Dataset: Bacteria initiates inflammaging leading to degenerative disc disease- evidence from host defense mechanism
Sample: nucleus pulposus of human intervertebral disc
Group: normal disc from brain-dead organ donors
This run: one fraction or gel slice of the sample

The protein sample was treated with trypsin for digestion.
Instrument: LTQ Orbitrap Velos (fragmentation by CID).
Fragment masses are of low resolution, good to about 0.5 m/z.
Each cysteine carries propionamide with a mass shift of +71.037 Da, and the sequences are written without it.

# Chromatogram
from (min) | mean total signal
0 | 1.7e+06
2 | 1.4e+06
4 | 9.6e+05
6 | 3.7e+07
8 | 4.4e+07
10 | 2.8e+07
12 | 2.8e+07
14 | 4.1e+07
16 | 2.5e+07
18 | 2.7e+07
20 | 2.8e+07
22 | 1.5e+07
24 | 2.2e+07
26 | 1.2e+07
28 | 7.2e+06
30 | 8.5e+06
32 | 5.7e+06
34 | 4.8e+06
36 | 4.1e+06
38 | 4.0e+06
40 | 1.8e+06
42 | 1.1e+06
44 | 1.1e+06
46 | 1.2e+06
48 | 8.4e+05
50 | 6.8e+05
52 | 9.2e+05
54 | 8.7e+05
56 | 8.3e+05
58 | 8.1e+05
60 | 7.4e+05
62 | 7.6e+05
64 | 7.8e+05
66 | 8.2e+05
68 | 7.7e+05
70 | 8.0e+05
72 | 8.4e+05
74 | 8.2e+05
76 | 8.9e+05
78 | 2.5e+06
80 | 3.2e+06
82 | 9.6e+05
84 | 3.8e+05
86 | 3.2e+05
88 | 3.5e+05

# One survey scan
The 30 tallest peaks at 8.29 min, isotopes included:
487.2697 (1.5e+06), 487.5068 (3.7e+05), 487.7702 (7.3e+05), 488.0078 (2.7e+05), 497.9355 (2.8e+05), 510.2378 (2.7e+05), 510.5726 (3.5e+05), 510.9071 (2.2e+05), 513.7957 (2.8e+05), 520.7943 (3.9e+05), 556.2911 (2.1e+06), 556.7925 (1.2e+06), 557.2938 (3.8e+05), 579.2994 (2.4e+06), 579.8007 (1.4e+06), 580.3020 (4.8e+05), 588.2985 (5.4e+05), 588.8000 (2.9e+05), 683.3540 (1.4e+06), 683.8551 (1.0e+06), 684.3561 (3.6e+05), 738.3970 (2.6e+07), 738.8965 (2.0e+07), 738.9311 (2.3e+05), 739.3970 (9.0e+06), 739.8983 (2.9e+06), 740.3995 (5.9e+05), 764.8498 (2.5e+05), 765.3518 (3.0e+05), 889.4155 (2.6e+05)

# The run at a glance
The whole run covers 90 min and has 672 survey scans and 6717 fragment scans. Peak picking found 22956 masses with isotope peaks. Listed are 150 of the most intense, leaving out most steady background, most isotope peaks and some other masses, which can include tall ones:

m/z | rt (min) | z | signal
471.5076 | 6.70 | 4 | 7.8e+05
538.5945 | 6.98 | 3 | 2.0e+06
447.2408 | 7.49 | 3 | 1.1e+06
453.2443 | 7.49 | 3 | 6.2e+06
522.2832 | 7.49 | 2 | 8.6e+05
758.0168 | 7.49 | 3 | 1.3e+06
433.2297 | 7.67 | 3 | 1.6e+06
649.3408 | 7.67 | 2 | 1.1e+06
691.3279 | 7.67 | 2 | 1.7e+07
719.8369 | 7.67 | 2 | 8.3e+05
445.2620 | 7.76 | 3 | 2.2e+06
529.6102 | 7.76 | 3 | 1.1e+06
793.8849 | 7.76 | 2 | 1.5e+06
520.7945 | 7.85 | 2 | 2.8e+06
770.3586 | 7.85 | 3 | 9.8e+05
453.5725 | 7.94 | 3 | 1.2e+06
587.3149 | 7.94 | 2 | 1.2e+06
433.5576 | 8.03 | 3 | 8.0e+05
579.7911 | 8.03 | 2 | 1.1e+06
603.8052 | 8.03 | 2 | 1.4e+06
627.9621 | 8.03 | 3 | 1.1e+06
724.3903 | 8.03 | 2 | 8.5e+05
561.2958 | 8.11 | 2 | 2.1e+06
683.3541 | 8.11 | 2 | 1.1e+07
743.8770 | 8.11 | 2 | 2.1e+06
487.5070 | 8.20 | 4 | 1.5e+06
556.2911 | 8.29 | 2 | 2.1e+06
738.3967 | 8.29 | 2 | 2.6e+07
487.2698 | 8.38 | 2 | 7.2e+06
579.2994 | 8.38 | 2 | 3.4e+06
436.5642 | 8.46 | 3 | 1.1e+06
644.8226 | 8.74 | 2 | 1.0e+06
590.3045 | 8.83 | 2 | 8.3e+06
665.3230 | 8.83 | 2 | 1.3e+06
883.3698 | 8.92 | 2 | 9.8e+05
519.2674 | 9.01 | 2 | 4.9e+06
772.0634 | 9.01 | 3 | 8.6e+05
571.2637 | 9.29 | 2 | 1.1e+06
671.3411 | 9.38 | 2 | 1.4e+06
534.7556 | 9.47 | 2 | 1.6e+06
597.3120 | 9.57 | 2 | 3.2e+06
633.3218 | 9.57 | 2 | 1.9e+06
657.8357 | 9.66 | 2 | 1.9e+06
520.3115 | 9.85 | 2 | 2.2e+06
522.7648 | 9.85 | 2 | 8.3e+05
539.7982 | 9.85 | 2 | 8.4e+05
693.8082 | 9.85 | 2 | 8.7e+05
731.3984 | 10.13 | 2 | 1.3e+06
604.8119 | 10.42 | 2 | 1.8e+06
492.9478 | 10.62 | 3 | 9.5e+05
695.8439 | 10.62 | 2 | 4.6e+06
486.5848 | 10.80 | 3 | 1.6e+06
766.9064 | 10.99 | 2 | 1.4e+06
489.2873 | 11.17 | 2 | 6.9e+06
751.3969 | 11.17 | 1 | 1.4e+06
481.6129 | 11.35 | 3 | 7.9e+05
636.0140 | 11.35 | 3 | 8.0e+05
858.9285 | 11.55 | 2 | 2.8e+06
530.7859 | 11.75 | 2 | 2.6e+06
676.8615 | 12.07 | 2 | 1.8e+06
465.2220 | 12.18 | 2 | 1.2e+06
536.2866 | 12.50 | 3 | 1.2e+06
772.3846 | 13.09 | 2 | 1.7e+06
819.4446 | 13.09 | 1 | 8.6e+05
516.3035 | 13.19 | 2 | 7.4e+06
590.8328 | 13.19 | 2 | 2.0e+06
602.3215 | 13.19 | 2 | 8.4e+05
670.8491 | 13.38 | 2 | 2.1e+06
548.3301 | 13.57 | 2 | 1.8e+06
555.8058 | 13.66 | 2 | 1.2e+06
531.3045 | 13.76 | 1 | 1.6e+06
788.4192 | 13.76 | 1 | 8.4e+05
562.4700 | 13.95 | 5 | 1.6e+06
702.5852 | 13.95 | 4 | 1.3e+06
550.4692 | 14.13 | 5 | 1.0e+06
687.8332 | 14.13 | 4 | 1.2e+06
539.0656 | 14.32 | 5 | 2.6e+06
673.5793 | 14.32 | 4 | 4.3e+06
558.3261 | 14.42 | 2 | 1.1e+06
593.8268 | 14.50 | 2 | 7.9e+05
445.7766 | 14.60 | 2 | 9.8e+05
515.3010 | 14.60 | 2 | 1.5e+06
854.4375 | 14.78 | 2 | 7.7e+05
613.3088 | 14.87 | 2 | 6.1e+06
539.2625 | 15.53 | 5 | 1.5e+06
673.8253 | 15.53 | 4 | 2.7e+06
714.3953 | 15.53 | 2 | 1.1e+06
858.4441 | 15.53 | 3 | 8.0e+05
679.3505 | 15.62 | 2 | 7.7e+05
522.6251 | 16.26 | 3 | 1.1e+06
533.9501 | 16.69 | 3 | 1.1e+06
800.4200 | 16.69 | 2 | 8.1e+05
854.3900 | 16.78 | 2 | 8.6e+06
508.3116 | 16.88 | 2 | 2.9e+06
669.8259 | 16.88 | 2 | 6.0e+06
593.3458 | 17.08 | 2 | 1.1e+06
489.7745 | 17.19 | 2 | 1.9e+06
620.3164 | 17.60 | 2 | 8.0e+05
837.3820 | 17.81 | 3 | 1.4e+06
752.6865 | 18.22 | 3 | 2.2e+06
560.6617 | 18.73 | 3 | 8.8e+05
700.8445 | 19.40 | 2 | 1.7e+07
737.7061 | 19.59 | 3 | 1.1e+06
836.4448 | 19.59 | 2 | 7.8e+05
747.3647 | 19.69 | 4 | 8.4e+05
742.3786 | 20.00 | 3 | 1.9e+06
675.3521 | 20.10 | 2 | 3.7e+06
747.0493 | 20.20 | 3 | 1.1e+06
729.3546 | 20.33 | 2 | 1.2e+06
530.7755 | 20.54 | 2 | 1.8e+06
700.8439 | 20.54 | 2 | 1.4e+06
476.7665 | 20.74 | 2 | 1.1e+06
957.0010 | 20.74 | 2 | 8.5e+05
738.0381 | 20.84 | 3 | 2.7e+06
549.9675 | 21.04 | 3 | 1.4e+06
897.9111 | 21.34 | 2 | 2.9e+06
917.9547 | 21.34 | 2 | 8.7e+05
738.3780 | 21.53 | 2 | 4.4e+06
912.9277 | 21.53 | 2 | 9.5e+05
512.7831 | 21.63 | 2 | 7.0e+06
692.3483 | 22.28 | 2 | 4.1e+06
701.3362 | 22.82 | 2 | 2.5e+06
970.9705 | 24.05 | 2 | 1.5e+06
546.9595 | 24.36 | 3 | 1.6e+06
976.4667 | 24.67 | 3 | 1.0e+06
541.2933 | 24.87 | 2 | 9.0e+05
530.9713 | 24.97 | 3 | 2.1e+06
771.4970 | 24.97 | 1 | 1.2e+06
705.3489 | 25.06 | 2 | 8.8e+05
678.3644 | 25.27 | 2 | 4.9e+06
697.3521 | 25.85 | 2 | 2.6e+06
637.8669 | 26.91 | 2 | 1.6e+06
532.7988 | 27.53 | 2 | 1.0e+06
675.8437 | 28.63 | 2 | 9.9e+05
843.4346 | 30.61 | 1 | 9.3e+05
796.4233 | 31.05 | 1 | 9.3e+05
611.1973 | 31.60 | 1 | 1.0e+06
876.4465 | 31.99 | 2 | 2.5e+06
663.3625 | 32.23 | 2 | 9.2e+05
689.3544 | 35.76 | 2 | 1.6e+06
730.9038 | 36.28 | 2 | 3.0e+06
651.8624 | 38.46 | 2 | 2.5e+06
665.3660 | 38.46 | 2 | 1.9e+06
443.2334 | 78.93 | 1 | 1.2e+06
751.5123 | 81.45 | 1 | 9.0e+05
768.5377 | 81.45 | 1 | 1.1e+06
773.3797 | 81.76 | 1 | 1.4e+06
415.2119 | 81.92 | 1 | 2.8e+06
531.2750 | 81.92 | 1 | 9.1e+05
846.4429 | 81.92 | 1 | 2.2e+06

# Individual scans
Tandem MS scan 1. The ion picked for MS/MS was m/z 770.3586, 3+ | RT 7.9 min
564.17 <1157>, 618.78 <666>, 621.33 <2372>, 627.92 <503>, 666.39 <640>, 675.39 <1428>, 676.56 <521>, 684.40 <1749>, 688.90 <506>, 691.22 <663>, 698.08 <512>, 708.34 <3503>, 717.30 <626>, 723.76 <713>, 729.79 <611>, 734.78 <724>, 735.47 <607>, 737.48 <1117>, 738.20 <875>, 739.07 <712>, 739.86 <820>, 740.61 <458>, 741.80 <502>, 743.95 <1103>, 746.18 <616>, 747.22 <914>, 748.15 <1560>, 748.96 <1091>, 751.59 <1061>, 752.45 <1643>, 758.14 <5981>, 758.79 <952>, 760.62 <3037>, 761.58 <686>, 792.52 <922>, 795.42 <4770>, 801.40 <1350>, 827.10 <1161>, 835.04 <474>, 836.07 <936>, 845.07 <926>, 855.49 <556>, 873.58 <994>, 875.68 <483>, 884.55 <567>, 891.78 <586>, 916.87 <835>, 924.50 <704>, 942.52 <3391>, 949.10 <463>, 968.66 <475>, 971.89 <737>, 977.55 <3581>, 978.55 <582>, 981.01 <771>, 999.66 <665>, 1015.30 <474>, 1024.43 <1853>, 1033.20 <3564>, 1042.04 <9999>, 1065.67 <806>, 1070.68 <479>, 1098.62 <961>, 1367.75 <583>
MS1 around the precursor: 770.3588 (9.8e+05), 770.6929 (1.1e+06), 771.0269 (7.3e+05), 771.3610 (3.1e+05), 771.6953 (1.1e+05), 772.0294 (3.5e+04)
Proposed peptide: LLEGEDAHLSSSQFSSGSQSSR
Assignment confidence: 99%
Runners-up: n/a
Marked peaks: 1042.04 = y20++, 758.14 = b14++, 795.42 = y8, 977.55 = y19++, 1033.20 = y20-H2O++, 708.34 = y7, 942.52 = y9, 621.33 = y6, 1024.43 = b20++, 684.40 = b13++, 675.39 = b13-H2O++, 801.40 = b15++, 827.10 = y16++, 564.17 = y5, 873.58 = b17++, 1098.62 = y21++, 836.07 = b16-H2O++, 845.07 = b16++, 792.52 = b15-H2O++, 916.87 = b18++, 1065.67 = b10, 981.01 = b19++, 924.50 = y9-H2O, 666.39 = y13++, 1367.75 = b13, 884.55 = y17++, 949.10 = y18++

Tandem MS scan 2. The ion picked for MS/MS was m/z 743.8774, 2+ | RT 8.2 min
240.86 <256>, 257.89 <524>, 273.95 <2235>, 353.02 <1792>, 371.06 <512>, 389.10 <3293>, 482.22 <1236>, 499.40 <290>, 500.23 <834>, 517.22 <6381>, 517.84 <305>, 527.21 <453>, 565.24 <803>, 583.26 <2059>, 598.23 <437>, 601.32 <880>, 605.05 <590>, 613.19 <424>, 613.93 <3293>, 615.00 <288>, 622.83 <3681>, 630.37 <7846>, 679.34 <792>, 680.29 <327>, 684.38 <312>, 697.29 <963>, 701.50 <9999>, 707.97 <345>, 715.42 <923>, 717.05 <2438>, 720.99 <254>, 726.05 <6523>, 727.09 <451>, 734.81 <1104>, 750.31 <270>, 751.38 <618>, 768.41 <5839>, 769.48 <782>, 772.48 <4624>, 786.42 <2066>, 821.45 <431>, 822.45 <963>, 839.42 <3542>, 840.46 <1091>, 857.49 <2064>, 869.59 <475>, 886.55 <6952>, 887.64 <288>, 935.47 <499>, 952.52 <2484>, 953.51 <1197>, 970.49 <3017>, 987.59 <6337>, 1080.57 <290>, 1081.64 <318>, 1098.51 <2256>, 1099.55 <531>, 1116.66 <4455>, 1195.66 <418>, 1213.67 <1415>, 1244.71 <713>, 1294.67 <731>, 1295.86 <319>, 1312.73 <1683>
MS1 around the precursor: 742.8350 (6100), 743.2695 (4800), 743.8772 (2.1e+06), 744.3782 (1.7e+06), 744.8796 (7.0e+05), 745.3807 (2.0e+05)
Proposed peptide: ELQETNAALQDVR
Assignment confidence: 99%
Runners-up: n/a
Marked peaks: 701.50 = y6, 630.37 = y5, 886.55 = y8, 517.22 = y4, 987.59 = y9, 768.41 = b7-H2O, 772.48 = y7, 1116.66 = y10, 622.83 = y11++, 839.42 = b8-H2O, 389.10 = y3, 970.49 = b9, 952.52 = b9-H2O, 1098.51 = b10, 786.42 = b7, 857.49 = b8, 583.26 = b5-H2O, 1312.73 = b12, 1213.67 = b11, 482.22 = b4-H2O, 734.81 = p-H2O++, 697.29 = b6-H2O, 715.42 = b6, 601.32 = b5, 500.23 = b4, 679.34 = y12++, 1294.67 = b12-H2O, 1244.71 = y11, 869.59 = y8-NH3, 1195.66 = b11-H2O, 1295.86 = b12-H2O isotope, 1081.64 = b10-NH3, 684.38 = y6-NH3, 1080.57 = b10-H2O, 499.40 = y4-H2O, 887.64 = y8 isotope

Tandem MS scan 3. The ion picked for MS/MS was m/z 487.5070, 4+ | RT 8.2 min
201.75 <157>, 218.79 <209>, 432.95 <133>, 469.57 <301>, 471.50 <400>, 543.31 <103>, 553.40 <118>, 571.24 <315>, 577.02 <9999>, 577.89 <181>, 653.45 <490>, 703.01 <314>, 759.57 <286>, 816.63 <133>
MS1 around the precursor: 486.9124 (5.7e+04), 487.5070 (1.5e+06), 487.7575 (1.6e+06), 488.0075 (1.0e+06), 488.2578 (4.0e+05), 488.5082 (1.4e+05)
Proposed peptide: AM(+15.99)PNLVSLHLQHCQIR
Assignment confidence: 90%
Runners-up: n/a
Marked peaks: 577.02 = y14+++, 653.45 = y10++, 703.01 = y11++, 759.57 = y12++, 543.31 = b5

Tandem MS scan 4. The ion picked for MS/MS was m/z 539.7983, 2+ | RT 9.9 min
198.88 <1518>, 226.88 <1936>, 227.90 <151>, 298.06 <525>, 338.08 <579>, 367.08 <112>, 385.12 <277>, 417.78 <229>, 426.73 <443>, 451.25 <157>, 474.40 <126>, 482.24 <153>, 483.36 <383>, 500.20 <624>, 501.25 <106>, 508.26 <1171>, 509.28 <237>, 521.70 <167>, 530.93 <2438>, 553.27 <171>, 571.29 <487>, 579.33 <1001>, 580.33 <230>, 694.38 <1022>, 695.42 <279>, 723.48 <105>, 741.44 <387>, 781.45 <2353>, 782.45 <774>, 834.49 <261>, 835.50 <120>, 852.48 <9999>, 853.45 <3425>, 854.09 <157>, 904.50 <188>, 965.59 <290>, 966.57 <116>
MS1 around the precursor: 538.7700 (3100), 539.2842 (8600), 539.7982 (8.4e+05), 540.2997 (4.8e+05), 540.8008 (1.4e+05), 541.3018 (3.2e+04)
Proposed peptide: LLASDAGLYR
Assignment confidence: 99%
Runners-up: n/a
Marked peaks: 852.48 = y8, 853.45 = y8 isotope, 530.93 = p-H2O++, 781.45 = y7, 226.88 = b2, 198.88 = a2, 508.26 = y4, 694.38 = y6, 579.33 = y5, 782.45 = y7 isotope, 500.20 = b5, 338.08 = y2, 298.06 = b3, 571.29 = b6, 426.73 = y8++, 741.44 = b8, 965.59 = y9, 695.42 = y6 isotope, 385.12 = b4, 834.49 = y8-H2O, 509.28 = y4 isotope, 580.33 = y5 isotope, 417.78 = y8-H2O++, 904.50 = b9, 451.25 = y3, 966.57 = y9 isotope, 501.25 = b5 isotope

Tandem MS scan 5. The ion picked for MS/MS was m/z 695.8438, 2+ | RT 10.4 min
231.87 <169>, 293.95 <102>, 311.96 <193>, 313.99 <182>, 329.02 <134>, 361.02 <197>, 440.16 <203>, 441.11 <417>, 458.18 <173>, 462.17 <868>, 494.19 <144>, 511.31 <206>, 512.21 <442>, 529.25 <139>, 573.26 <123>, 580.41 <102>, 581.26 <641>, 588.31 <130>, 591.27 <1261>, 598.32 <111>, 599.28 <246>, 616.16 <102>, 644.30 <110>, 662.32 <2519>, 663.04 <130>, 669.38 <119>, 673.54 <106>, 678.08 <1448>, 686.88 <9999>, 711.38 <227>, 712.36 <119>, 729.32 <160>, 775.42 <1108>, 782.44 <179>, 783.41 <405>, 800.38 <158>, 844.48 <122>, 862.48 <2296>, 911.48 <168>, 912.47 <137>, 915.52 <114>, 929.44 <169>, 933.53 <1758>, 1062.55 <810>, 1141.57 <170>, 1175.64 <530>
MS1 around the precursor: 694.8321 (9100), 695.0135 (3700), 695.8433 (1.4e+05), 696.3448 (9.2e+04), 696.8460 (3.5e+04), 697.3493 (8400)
Proposed peptide: QSLEASLAETEGR
Assignment confidence: 99%
Runners-up: n/a
Marked peaks: 686.88 = p-H2O++, 662.32 = y6, 862.48 = y8, 933.53 = y9, 591.27 = y5, 775.42 = y7, 462.17 = y4, 1062.55 = y10, 1175.64 = y11, 512.21 = b5-NH3, 441.11 = b4-NH3, 783.41 = b8-NH3, 599.28 = b6-NH3, 711.38 = b7-H2O, 511.31 = b5-H2O, 440.16 = b4-H2O, 929.44 = b9, 800.38 = b8

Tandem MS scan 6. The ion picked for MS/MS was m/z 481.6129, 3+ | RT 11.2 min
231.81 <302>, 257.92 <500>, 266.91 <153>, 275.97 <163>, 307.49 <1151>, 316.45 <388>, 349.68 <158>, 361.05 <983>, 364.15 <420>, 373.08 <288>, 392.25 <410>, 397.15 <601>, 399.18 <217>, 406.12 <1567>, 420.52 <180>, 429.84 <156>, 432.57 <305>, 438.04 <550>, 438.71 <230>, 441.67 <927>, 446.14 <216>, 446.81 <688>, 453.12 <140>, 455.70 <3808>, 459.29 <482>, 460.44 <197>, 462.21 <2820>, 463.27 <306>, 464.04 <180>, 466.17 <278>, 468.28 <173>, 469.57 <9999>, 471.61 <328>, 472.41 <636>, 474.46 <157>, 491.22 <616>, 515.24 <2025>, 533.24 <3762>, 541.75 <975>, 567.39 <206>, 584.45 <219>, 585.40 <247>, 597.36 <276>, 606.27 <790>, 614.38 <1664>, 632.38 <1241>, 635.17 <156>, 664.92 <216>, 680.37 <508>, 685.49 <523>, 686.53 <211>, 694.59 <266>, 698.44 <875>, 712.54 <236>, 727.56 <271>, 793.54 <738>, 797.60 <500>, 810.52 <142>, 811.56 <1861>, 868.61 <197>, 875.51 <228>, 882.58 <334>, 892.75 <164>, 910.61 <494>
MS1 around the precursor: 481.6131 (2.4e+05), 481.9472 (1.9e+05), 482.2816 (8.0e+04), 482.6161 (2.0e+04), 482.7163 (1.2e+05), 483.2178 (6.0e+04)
Proposed peptide: EKEVVLLVATEGR
Assignment confidence: 99%
Runners-up: n/a
Marked peaks: 455.70 = b8++, 533.24 = y5, 462.21 = y4, 515.24 = y5-H2O, 811.56 = b7, 614.38 = y6-H2O, 406.12 = b7++, 632.38 = y6, 361.05 = y3, 541.75 = b10++, 698.44 = b6, 910.61 = b8, 463.27 = y4 isotope, 585.40 = b5, 567.39 = b5-H2O

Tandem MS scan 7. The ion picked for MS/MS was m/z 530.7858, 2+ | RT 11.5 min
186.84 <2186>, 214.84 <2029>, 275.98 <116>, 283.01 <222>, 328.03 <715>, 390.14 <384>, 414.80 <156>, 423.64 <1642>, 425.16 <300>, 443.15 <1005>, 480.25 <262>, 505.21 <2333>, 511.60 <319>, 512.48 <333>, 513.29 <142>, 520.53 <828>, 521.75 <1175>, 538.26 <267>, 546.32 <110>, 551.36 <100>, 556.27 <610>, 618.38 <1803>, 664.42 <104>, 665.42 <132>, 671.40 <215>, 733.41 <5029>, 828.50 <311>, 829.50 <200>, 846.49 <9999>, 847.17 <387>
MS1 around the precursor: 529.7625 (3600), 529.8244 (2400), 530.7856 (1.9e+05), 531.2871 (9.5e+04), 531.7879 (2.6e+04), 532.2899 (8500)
Proposed peptide: TLLDIDNTR
Assignment confidence: 99%
Runners-up: n/a
Marked peaks: 846.49 = y7, 733.41 = y6, 505.21 = y4, 214.84 = b2, 618.38 = y5, 423.64 = y7++, 521.75 = p-H2O++, 443.15 = b4, 328.03 = b3, 556.27 = b5, 390.14 = y3, 828.50 = y7-H2O, 425.16 = b4-H2O, 538.26 = b5-H2O, 480.25 = y8++, 671.40 = b6

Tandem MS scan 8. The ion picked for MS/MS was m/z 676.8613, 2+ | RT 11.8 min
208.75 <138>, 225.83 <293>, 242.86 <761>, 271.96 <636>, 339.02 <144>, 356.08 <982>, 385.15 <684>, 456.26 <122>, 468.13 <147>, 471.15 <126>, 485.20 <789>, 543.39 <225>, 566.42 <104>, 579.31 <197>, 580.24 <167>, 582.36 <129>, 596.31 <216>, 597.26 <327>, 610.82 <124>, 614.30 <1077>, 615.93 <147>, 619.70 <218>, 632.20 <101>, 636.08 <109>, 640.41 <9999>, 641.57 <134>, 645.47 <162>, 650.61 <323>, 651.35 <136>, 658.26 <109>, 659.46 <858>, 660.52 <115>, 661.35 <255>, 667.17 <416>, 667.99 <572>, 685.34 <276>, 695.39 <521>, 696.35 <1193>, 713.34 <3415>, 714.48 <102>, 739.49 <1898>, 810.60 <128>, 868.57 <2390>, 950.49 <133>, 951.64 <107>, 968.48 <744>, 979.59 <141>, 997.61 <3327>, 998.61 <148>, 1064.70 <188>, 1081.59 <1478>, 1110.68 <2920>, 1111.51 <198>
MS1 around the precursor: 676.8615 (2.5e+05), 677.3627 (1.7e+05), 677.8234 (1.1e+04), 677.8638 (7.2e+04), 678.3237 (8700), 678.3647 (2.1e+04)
Proposed peptide: NQLEEVPSALPR
Assignment confidence: 99%
Runners-up: n/a
Marked peaks: 640.41 = y6, 713.34 = b6, 997.61 = y9, 1110.68 = y10, 868.57 = y8, 739.49 = y7, 1081.59 = b10, 696.35 = b6-NH3, 614.30 = b5, 356.08 = b3, 485.20 = b4, 968.48 = b9, 385.15 = y3, 271.96 = y2, 667.99 = p-H2O++, 695.39 = b6-H2O, 597.26 = b5-NH3, 685.34 = a6, 543.39 = y5, 596.31 = b5-H2O, 1111.51 = y10 isotope, 998.61 = y9 isotope, 641.57 = y6 isotope, 714.48 = b6 isotope

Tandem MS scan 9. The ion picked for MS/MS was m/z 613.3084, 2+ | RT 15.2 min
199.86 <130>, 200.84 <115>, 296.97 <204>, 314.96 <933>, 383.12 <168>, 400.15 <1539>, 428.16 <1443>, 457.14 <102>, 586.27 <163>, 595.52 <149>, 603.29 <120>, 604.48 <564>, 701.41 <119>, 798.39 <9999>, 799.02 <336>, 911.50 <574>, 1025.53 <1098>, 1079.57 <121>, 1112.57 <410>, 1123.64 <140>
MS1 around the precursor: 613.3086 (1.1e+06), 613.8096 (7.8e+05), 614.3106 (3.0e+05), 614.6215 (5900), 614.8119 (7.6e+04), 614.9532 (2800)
Proposed peptide: ISNIPDEYFK
Assignment confidence: 99%
Runners-up: n/a
Marked peaks: 798.39 = y6, 400.15 = y6++ or a4, 428.16 = b4, 1025.53 = y8, 911.50 = y7, 604.48 = p-H2O++, 1112.57 = y9, 586.27 = y4, 1079.57 = b9

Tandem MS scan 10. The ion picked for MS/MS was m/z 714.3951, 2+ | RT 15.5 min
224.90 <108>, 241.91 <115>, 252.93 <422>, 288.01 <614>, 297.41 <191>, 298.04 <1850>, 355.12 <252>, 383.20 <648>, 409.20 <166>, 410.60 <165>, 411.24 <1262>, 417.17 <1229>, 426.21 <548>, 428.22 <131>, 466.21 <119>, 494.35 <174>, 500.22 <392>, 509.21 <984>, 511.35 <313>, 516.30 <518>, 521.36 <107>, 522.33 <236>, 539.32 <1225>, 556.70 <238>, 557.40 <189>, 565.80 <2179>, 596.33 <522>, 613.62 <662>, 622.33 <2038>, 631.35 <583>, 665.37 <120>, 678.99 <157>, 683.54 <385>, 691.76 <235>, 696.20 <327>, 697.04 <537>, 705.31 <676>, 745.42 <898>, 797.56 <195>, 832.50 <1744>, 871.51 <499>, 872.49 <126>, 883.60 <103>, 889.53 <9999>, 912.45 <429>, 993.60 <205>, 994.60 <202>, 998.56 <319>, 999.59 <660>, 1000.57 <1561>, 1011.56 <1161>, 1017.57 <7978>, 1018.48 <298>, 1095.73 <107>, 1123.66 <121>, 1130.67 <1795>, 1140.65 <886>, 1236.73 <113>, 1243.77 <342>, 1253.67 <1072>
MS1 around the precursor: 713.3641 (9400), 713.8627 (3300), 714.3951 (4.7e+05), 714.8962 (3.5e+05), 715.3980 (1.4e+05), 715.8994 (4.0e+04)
Proposed peptide: ALLIQGSNDVEIR
Assignment confidence: 99%
Runners-up: n/a
Marked peaks: 889.53 = y8, 1017.57 = y9, 565.80 = y10++, 622.33 = y11++, 298.04 = b3, 1130.67 = y10, 832.50 = y7, 1000.57 = y9-NH3, 411.24 = b4, 417.17 = y3, 539.32 = b5, 1011.56 = b10, 1253.67 = b12, 509.21 = y9++, 745.42 = y6, 1140.65 = b11, 705.31 = p-H2O++, 999.59 = y9-H2O, 383.20 = a4, 631.35 = y5, 596.33 = b6, 516.30 = y4, 871.51 = y8-H2O, 912.45 = b9, 683.54 = b7, 1243.77 = y11, 511.35 = a5, 1018.48 = y9 isotope, 522.33 = b5-NH3, 993.60 = b10-H2O

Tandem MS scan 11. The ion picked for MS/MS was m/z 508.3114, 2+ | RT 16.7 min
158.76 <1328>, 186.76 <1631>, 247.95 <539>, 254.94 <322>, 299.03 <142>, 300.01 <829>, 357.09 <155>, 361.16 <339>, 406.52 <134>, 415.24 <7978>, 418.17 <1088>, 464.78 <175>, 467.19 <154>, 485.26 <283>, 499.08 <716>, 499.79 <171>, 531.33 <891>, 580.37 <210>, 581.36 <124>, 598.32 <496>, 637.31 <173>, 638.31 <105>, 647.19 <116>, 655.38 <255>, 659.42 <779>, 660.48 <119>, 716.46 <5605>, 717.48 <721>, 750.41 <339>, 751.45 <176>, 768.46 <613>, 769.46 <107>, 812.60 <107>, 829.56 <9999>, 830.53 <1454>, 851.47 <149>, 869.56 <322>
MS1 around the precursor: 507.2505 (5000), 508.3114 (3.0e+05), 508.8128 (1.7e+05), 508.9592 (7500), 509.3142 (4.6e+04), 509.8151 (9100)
Proposed peptide: SVLGQLGITK
Assignment confidence: 99%
Runners-up: n/a
Marked peaks: 829.56 = y8, 415.24 = y8++, 716.46 = y7, 186.76 = b2, 830.53 = y8 isotope, 418.17 = y4, 531.33 = y5, 300.01 = b3, 659.42 = y6, 717.48 = y7 isotope, 768.46 = b8, 247.95 = y2, 598.32 = b6, 750.41 = b8-H2O, 361.16 = y3, 869.56 = b9, 485.26 = b5, 655.38 = b7, 580.37 = b6-H2O, 660.48 = y6 isotope, 769.46 = b8 isotope

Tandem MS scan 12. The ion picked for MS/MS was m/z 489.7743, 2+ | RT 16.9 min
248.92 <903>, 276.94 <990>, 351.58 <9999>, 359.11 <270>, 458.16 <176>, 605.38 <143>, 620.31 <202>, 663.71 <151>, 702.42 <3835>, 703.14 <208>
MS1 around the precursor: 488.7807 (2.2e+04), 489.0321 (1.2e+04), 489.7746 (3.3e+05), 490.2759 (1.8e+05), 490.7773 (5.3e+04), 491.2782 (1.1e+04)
Proposed peptide: YLPFVPSR
Assignment confidence: 99%
Runners-up: n/a
Marked peaks: 351.58 = y6++, 702.42 = y6, 276.94 = b2, 248.92 = a2, 359.11 = y3, 620.31 = b5

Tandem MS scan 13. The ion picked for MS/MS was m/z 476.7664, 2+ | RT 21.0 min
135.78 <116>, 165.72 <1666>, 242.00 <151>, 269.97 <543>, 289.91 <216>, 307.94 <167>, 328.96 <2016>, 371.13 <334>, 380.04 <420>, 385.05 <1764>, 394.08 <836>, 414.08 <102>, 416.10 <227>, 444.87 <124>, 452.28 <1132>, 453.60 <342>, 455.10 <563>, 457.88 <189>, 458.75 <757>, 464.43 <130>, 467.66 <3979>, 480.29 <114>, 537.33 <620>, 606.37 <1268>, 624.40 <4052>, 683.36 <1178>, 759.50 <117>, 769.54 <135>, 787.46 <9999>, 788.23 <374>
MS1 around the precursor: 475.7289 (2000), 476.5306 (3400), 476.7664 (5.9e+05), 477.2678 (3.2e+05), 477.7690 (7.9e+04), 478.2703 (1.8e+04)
Proposed peptide: RLPIGSYF
Assignment confidence: 99%
Runners-up: n/a
Marked peaks: 787.46 = b7, 624.40 = b6, 467.66 = p-H2O++, 328.96 = y2, 165.72 = y1, 606.37 = b6-H2O, 683.36 = y6, 452.28 = a4, 394.08 = b7++, 537.33 = b5, 455.10 = y4-H2O, 269.97 = b2, 416.10 = y3, 480.29 = b4

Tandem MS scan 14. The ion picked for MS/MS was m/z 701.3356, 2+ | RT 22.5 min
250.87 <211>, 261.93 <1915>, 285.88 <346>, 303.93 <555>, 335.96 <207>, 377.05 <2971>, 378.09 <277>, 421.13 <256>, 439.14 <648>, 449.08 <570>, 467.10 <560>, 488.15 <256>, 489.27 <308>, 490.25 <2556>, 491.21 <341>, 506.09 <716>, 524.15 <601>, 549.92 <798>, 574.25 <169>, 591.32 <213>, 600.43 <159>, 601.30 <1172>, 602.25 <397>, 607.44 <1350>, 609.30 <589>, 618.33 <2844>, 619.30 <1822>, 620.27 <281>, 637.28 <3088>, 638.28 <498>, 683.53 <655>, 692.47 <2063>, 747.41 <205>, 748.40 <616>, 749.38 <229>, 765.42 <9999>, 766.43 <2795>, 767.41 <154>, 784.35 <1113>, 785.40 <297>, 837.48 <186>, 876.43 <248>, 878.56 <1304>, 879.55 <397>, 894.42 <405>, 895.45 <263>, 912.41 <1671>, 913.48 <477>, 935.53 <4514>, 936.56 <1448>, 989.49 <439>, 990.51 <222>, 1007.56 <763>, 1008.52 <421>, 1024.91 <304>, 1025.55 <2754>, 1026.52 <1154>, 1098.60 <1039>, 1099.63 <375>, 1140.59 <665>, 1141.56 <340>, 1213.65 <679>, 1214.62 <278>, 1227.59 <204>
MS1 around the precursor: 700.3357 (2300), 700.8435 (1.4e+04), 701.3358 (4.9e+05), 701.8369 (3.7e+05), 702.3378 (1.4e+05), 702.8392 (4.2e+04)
Proposed peptide: STDYGIFQIN(+0.98)SR
Assignment confidence: 98%
Runners-up: n/a
Marked peaks: 765.42 = y6, 935.53 = y8, 637.28 = b6, 377.05 = y3, 618.33 = y5, 766.43 = y6 isotope, 1025.55 = b9, 490.25 = y4, 692.47 = p-H2O++, 912.41 = b8, 936.56 = y8 isotope, 607.44 = y10++, 878.56 = y7, 601.30 = y5-NH3, 1026.52 = b9 isotope, 784.35 = b7, 1098.60 = y9, 549.92 = y9++, 1007.56 = b9-H2O, 1213.65 = y10, 1140.59 = b10, 439.14 = a4, 748.40 = y6-NH3, 524.15 = b5, 609.30 = a6, 467.10 = b4, 638.28 = b6 isotope, 913.48 = b8 isotope, 894.42 = b8-H2O, 879.55 = y7 isotope, 602.25 = y5-NH3 isotope, 1099.63 = y9 isotope, 491.21 = y4 isotope, 1141.56 = b10 isotope, 785.40 = b7 isotope, 1214.62 = y10 isotope, 378.09 = y3 isotope, 749.38 = y6-NH3 isotope, 747.41 = y6-H2O, 1227.59 = b11, 600.43 = y5-H2O

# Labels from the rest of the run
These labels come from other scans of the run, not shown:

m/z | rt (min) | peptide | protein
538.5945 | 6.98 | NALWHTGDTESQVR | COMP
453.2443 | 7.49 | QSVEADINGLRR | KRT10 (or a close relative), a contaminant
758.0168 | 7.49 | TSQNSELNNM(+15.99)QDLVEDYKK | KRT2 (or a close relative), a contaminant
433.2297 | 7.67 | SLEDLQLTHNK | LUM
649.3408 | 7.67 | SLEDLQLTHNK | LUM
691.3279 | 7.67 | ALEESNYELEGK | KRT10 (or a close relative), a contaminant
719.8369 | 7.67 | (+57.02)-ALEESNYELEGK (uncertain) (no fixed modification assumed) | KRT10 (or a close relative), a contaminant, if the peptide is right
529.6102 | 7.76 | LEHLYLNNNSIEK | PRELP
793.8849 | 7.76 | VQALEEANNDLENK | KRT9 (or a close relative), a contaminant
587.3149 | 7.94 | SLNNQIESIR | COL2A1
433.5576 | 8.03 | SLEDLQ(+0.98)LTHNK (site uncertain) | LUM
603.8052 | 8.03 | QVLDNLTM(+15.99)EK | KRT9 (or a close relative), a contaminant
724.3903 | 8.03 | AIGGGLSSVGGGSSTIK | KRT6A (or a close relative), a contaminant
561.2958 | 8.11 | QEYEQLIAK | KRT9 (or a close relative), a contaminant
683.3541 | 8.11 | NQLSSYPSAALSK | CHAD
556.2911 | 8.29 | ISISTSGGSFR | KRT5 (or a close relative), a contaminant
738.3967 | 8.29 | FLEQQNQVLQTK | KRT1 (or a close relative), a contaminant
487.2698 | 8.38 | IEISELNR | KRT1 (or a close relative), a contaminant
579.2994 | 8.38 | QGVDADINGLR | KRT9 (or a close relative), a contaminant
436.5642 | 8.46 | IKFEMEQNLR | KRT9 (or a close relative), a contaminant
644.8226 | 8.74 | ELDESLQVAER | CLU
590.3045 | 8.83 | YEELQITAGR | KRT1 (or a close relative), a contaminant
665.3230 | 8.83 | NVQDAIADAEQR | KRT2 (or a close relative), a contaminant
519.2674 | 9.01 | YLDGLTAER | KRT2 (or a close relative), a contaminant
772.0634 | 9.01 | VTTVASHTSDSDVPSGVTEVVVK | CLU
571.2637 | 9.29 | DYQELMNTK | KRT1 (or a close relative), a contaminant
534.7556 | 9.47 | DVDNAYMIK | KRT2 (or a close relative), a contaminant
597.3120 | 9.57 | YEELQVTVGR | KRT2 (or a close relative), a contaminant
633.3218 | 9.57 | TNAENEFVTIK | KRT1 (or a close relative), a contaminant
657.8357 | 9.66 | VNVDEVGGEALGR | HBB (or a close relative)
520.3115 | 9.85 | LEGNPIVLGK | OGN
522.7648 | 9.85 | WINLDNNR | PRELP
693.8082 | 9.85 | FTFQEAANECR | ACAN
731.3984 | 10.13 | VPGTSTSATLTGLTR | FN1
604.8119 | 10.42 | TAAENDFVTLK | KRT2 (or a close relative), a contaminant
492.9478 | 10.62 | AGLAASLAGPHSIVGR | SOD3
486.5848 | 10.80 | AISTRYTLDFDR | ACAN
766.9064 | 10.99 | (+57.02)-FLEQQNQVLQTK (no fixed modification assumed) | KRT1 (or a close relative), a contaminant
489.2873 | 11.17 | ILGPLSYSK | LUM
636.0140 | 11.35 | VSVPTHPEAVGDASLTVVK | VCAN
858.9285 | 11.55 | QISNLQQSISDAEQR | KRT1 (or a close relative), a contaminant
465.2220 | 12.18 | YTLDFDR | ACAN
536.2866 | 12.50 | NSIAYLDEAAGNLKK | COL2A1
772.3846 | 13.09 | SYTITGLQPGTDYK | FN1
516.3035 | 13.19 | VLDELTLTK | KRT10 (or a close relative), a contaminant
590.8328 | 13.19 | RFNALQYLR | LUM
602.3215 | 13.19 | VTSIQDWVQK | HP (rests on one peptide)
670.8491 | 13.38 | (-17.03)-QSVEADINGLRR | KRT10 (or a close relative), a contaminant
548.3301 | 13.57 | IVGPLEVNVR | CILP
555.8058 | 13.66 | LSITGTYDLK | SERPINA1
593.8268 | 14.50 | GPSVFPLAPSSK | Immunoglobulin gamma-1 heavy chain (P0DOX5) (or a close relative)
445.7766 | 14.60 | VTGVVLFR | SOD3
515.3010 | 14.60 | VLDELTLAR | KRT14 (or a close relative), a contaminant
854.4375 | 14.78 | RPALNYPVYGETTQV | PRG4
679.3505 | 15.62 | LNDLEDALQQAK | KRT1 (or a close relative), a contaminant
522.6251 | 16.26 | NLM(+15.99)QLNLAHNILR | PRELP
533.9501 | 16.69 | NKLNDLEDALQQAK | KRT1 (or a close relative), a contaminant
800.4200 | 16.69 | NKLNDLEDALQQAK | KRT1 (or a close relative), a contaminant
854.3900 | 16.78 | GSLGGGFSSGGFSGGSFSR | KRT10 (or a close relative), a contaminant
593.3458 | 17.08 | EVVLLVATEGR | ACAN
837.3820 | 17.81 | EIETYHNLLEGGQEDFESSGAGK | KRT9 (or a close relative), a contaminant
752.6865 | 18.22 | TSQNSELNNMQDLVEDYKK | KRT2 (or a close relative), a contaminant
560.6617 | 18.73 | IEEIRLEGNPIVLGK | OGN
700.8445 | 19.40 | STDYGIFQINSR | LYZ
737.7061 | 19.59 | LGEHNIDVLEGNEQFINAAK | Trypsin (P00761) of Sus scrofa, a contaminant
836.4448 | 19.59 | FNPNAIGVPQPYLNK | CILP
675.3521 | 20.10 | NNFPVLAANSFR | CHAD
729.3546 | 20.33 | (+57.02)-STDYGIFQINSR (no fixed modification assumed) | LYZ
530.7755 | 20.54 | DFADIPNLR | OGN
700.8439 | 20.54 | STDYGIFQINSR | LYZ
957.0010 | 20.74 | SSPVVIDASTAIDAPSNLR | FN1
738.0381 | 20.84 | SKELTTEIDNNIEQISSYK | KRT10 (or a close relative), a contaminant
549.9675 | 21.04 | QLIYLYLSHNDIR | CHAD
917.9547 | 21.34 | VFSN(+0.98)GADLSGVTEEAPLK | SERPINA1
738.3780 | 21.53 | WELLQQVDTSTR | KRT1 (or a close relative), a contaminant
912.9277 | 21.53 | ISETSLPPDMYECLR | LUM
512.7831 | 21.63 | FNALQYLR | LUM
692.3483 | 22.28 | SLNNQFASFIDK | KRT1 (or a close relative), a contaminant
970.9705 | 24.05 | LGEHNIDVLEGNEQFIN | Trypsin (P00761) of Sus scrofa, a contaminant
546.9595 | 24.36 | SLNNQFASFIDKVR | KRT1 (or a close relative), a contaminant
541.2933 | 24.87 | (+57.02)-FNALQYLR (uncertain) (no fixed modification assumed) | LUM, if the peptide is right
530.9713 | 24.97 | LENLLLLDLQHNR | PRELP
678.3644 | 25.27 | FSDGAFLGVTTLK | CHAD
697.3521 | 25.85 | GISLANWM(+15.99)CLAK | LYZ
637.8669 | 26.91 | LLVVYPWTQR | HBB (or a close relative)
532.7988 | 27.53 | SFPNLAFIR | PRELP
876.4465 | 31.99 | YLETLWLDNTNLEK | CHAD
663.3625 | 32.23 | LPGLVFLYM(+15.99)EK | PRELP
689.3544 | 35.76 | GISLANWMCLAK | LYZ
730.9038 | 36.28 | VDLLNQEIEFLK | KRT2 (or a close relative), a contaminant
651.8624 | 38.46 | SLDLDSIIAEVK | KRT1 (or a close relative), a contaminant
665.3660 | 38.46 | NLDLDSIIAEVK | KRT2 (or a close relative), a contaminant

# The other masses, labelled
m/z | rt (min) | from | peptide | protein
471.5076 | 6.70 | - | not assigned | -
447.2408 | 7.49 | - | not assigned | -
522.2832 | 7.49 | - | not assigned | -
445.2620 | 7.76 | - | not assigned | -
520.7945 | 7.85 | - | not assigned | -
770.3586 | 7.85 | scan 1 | LLEGEDAHLSSSQFSSGSQSSR | KRT14 (or a close relative), a contaminant
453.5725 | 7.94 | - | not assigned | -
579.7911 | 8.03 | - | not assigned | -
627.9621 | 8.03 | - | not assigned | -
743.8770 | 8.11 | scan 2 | ELQETNAALQDVR | COMP
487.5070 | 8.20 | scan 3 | AM(+15.99)PNLVSLHLQHCQIR | CHAD
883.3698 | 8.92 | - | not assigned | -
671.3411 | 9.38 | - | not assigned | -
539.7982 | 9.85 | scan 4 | LLASDAGLYR | VCAN
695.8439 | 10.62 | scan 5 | QSLEASLAETEGR | KRT10 (or a close relative), a contaminant
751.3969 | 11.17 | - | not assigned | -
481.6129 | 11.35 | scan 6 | EKEVVLLVATEGR | ACAN
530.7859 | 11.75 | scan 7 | TLLDIDNTR | KRT9 (or a close relative), a contaminant
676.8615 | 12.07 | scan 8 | NQLEEVPSALPR | PRELP
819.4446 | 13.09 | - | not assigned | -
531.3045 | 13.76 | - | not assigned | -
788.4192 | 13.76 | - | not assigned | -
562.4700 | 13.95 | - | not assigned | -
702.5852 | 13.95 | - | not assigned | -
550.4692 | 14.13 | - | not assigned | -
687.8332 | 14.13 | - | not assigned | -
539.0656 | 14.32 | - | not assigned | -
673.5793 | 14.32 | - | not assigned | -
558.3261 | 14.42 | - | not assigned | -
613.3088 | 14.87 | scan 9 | ISNIPDEYFK | LUM
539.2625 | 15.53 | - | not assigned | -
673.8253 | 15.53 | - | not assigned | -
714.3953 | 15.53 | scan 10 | ALLIQGSNDVEIR | COL2A1
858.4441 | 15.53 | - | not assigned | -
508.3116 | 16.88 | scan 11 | SVLGQLGITK | SERPINA1
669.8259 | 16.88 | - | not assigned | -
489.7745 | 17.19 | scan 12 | YLPFVPSR | FMOD
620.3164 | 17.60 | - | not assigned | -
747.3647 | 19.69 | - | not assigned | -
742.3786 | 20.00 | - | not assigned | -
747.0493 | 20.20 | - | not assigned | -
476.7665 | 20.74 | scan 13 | RLPIGSYF | OGN
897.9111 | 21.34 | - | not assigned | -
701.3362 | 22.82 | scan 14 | STDYGIFQIN(+0.98)SR | LYZ
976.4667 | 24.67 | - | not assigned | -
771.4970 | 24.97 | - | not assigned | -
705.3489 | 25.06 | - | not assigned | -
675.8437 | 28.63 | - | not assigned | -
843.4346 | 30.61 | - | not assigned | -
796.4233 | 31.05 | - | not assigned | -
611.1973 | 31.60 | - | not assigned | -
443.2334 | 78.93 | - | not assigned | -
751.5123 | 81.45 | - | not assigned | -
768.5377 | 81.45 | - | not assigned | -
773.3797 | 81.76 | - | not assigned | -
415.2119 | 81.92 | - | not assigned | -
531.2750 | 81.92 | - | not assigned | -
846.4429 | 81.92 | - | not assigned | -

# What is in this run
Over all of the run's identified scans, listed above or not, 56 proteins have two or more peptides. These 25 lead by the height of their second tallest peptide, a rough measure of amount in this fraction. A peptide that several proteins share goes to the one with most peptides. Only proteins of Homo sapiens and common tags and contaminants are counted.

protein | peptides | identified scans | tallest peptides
Keratin, type I cytoskeletal 10 (KRT10, P13645), a common contaminant | 15 | 90 | 1.7e+07 8.6e+06 7.4e+06
Keratin, type II cytoskeletal 1 (KRT1, P04264), a common contaminant | 24 | 123 | 2.6e+07 8.3e+06 7.2e+06
Lumican (LUM, P51884) | 13 | 94 | 7.0e+06 6.9e+06 6.1e+06
Chondroadherin (CHAD, O15335) | 12 | 77 | 1.1e+07 6.0e+06 4.9e+06
Keratin, type II cytoskeletal 2 epidermal (KRT2, P35908), a common contaminant | 19 | 96 | 4.9e+06 3.2e+06 3.0e+06
Keratin, type I cytoskeletal 9 (KRT9, P35527), a common contaminant | 15 | 59 | 3.4e+06 2.6e+06 2.1e+06
Lysozyme C (LYZ, P61626) | 6 | 46 | 1.7e+07 2.6e+06 2.6e+05
Cartilage oligomeric matrix protein (COMP, P49747) | 7 | 26 | 2.1e+06 2.0e+06 3.6e+05
Prolargin (PRELP, P51888) | 11 | 75 | 2.1e+06 1.8e+06 1.1e+06
Mimecan (OGN, P20774) | 8 | 28 | 2.2e+06 1.8e+06 1.2e+06
Hemoglobin subunit beta (HBB, P68871) | 7 | 32 | 1.9e+06 1.6e+06 9.0e+05
Aggrecan core protein (ACAN, P16112) | 8 | 29 | 1.6e+06 1.5e+06 1.2e+06
Keratin, type I cytoskeletal 14 (KRT14, P02533), a common contaminant | 8 | 15 | 1.6e+06 1.5e+06 9.8e+05
Fibronectin (FN1, P02751) | 24 | 76 | 1.7e+06 1.3e+06 8.5e+05
Alpha-1-antitrypsin (SERPINA1, P01009) | 10 | 39 | 2.9e+06 1.2e+06 8.7e+05
Collagen alpha-1(II) chain (COL2A1, P02458) | 5 | 25 | 1.2e+06 1.2e+06 1.1e+06
Trypsin (P00761, Sus scrofa), a common contaminant | 8 | 24 | 1.5e+06 1.1e+06 4.5e+05
Extracellular superoxide dismutase [Cu-Zn] (SOD3, P08294) | 3 | 9 | 9.8e+05 9.5e+05 1.6e+05
Clusterin (CLU, P10909) | 4 | 24 | 1.0e+06 9.1e+05 8.6e+05
Versican core protein (VCAN, P13611) | 4 | 11 | 1.0e+06 8.4e+05 8.0e+05
Cartilage intermediate layer protein 1 (CILP, O75339) | 5 | 13 | 1.8e+06 7.8e+05 6.4e+05
Proteoglycan 4 (PRG4, Q92954) | 11 | 52 | 7.7e+05 7.4e+05 6.1e+05
Keratin, type II cytoskeletal 6A (KRT6A, P02538) (or a close relative), a common contaminant | 2 | 2 | 8.5e+05 6.3e+05
Immunoglobulin gamma-1 heavy chain (P0DOX5) (or a close relative) | 6 | 18 | 7.9e+05 6.0e+05 4.0e+05
Hemoglobin subunit alpha (HBA1, P69905) | 4 | 15 | 1.3e+06 5.9e+05 3.6e+05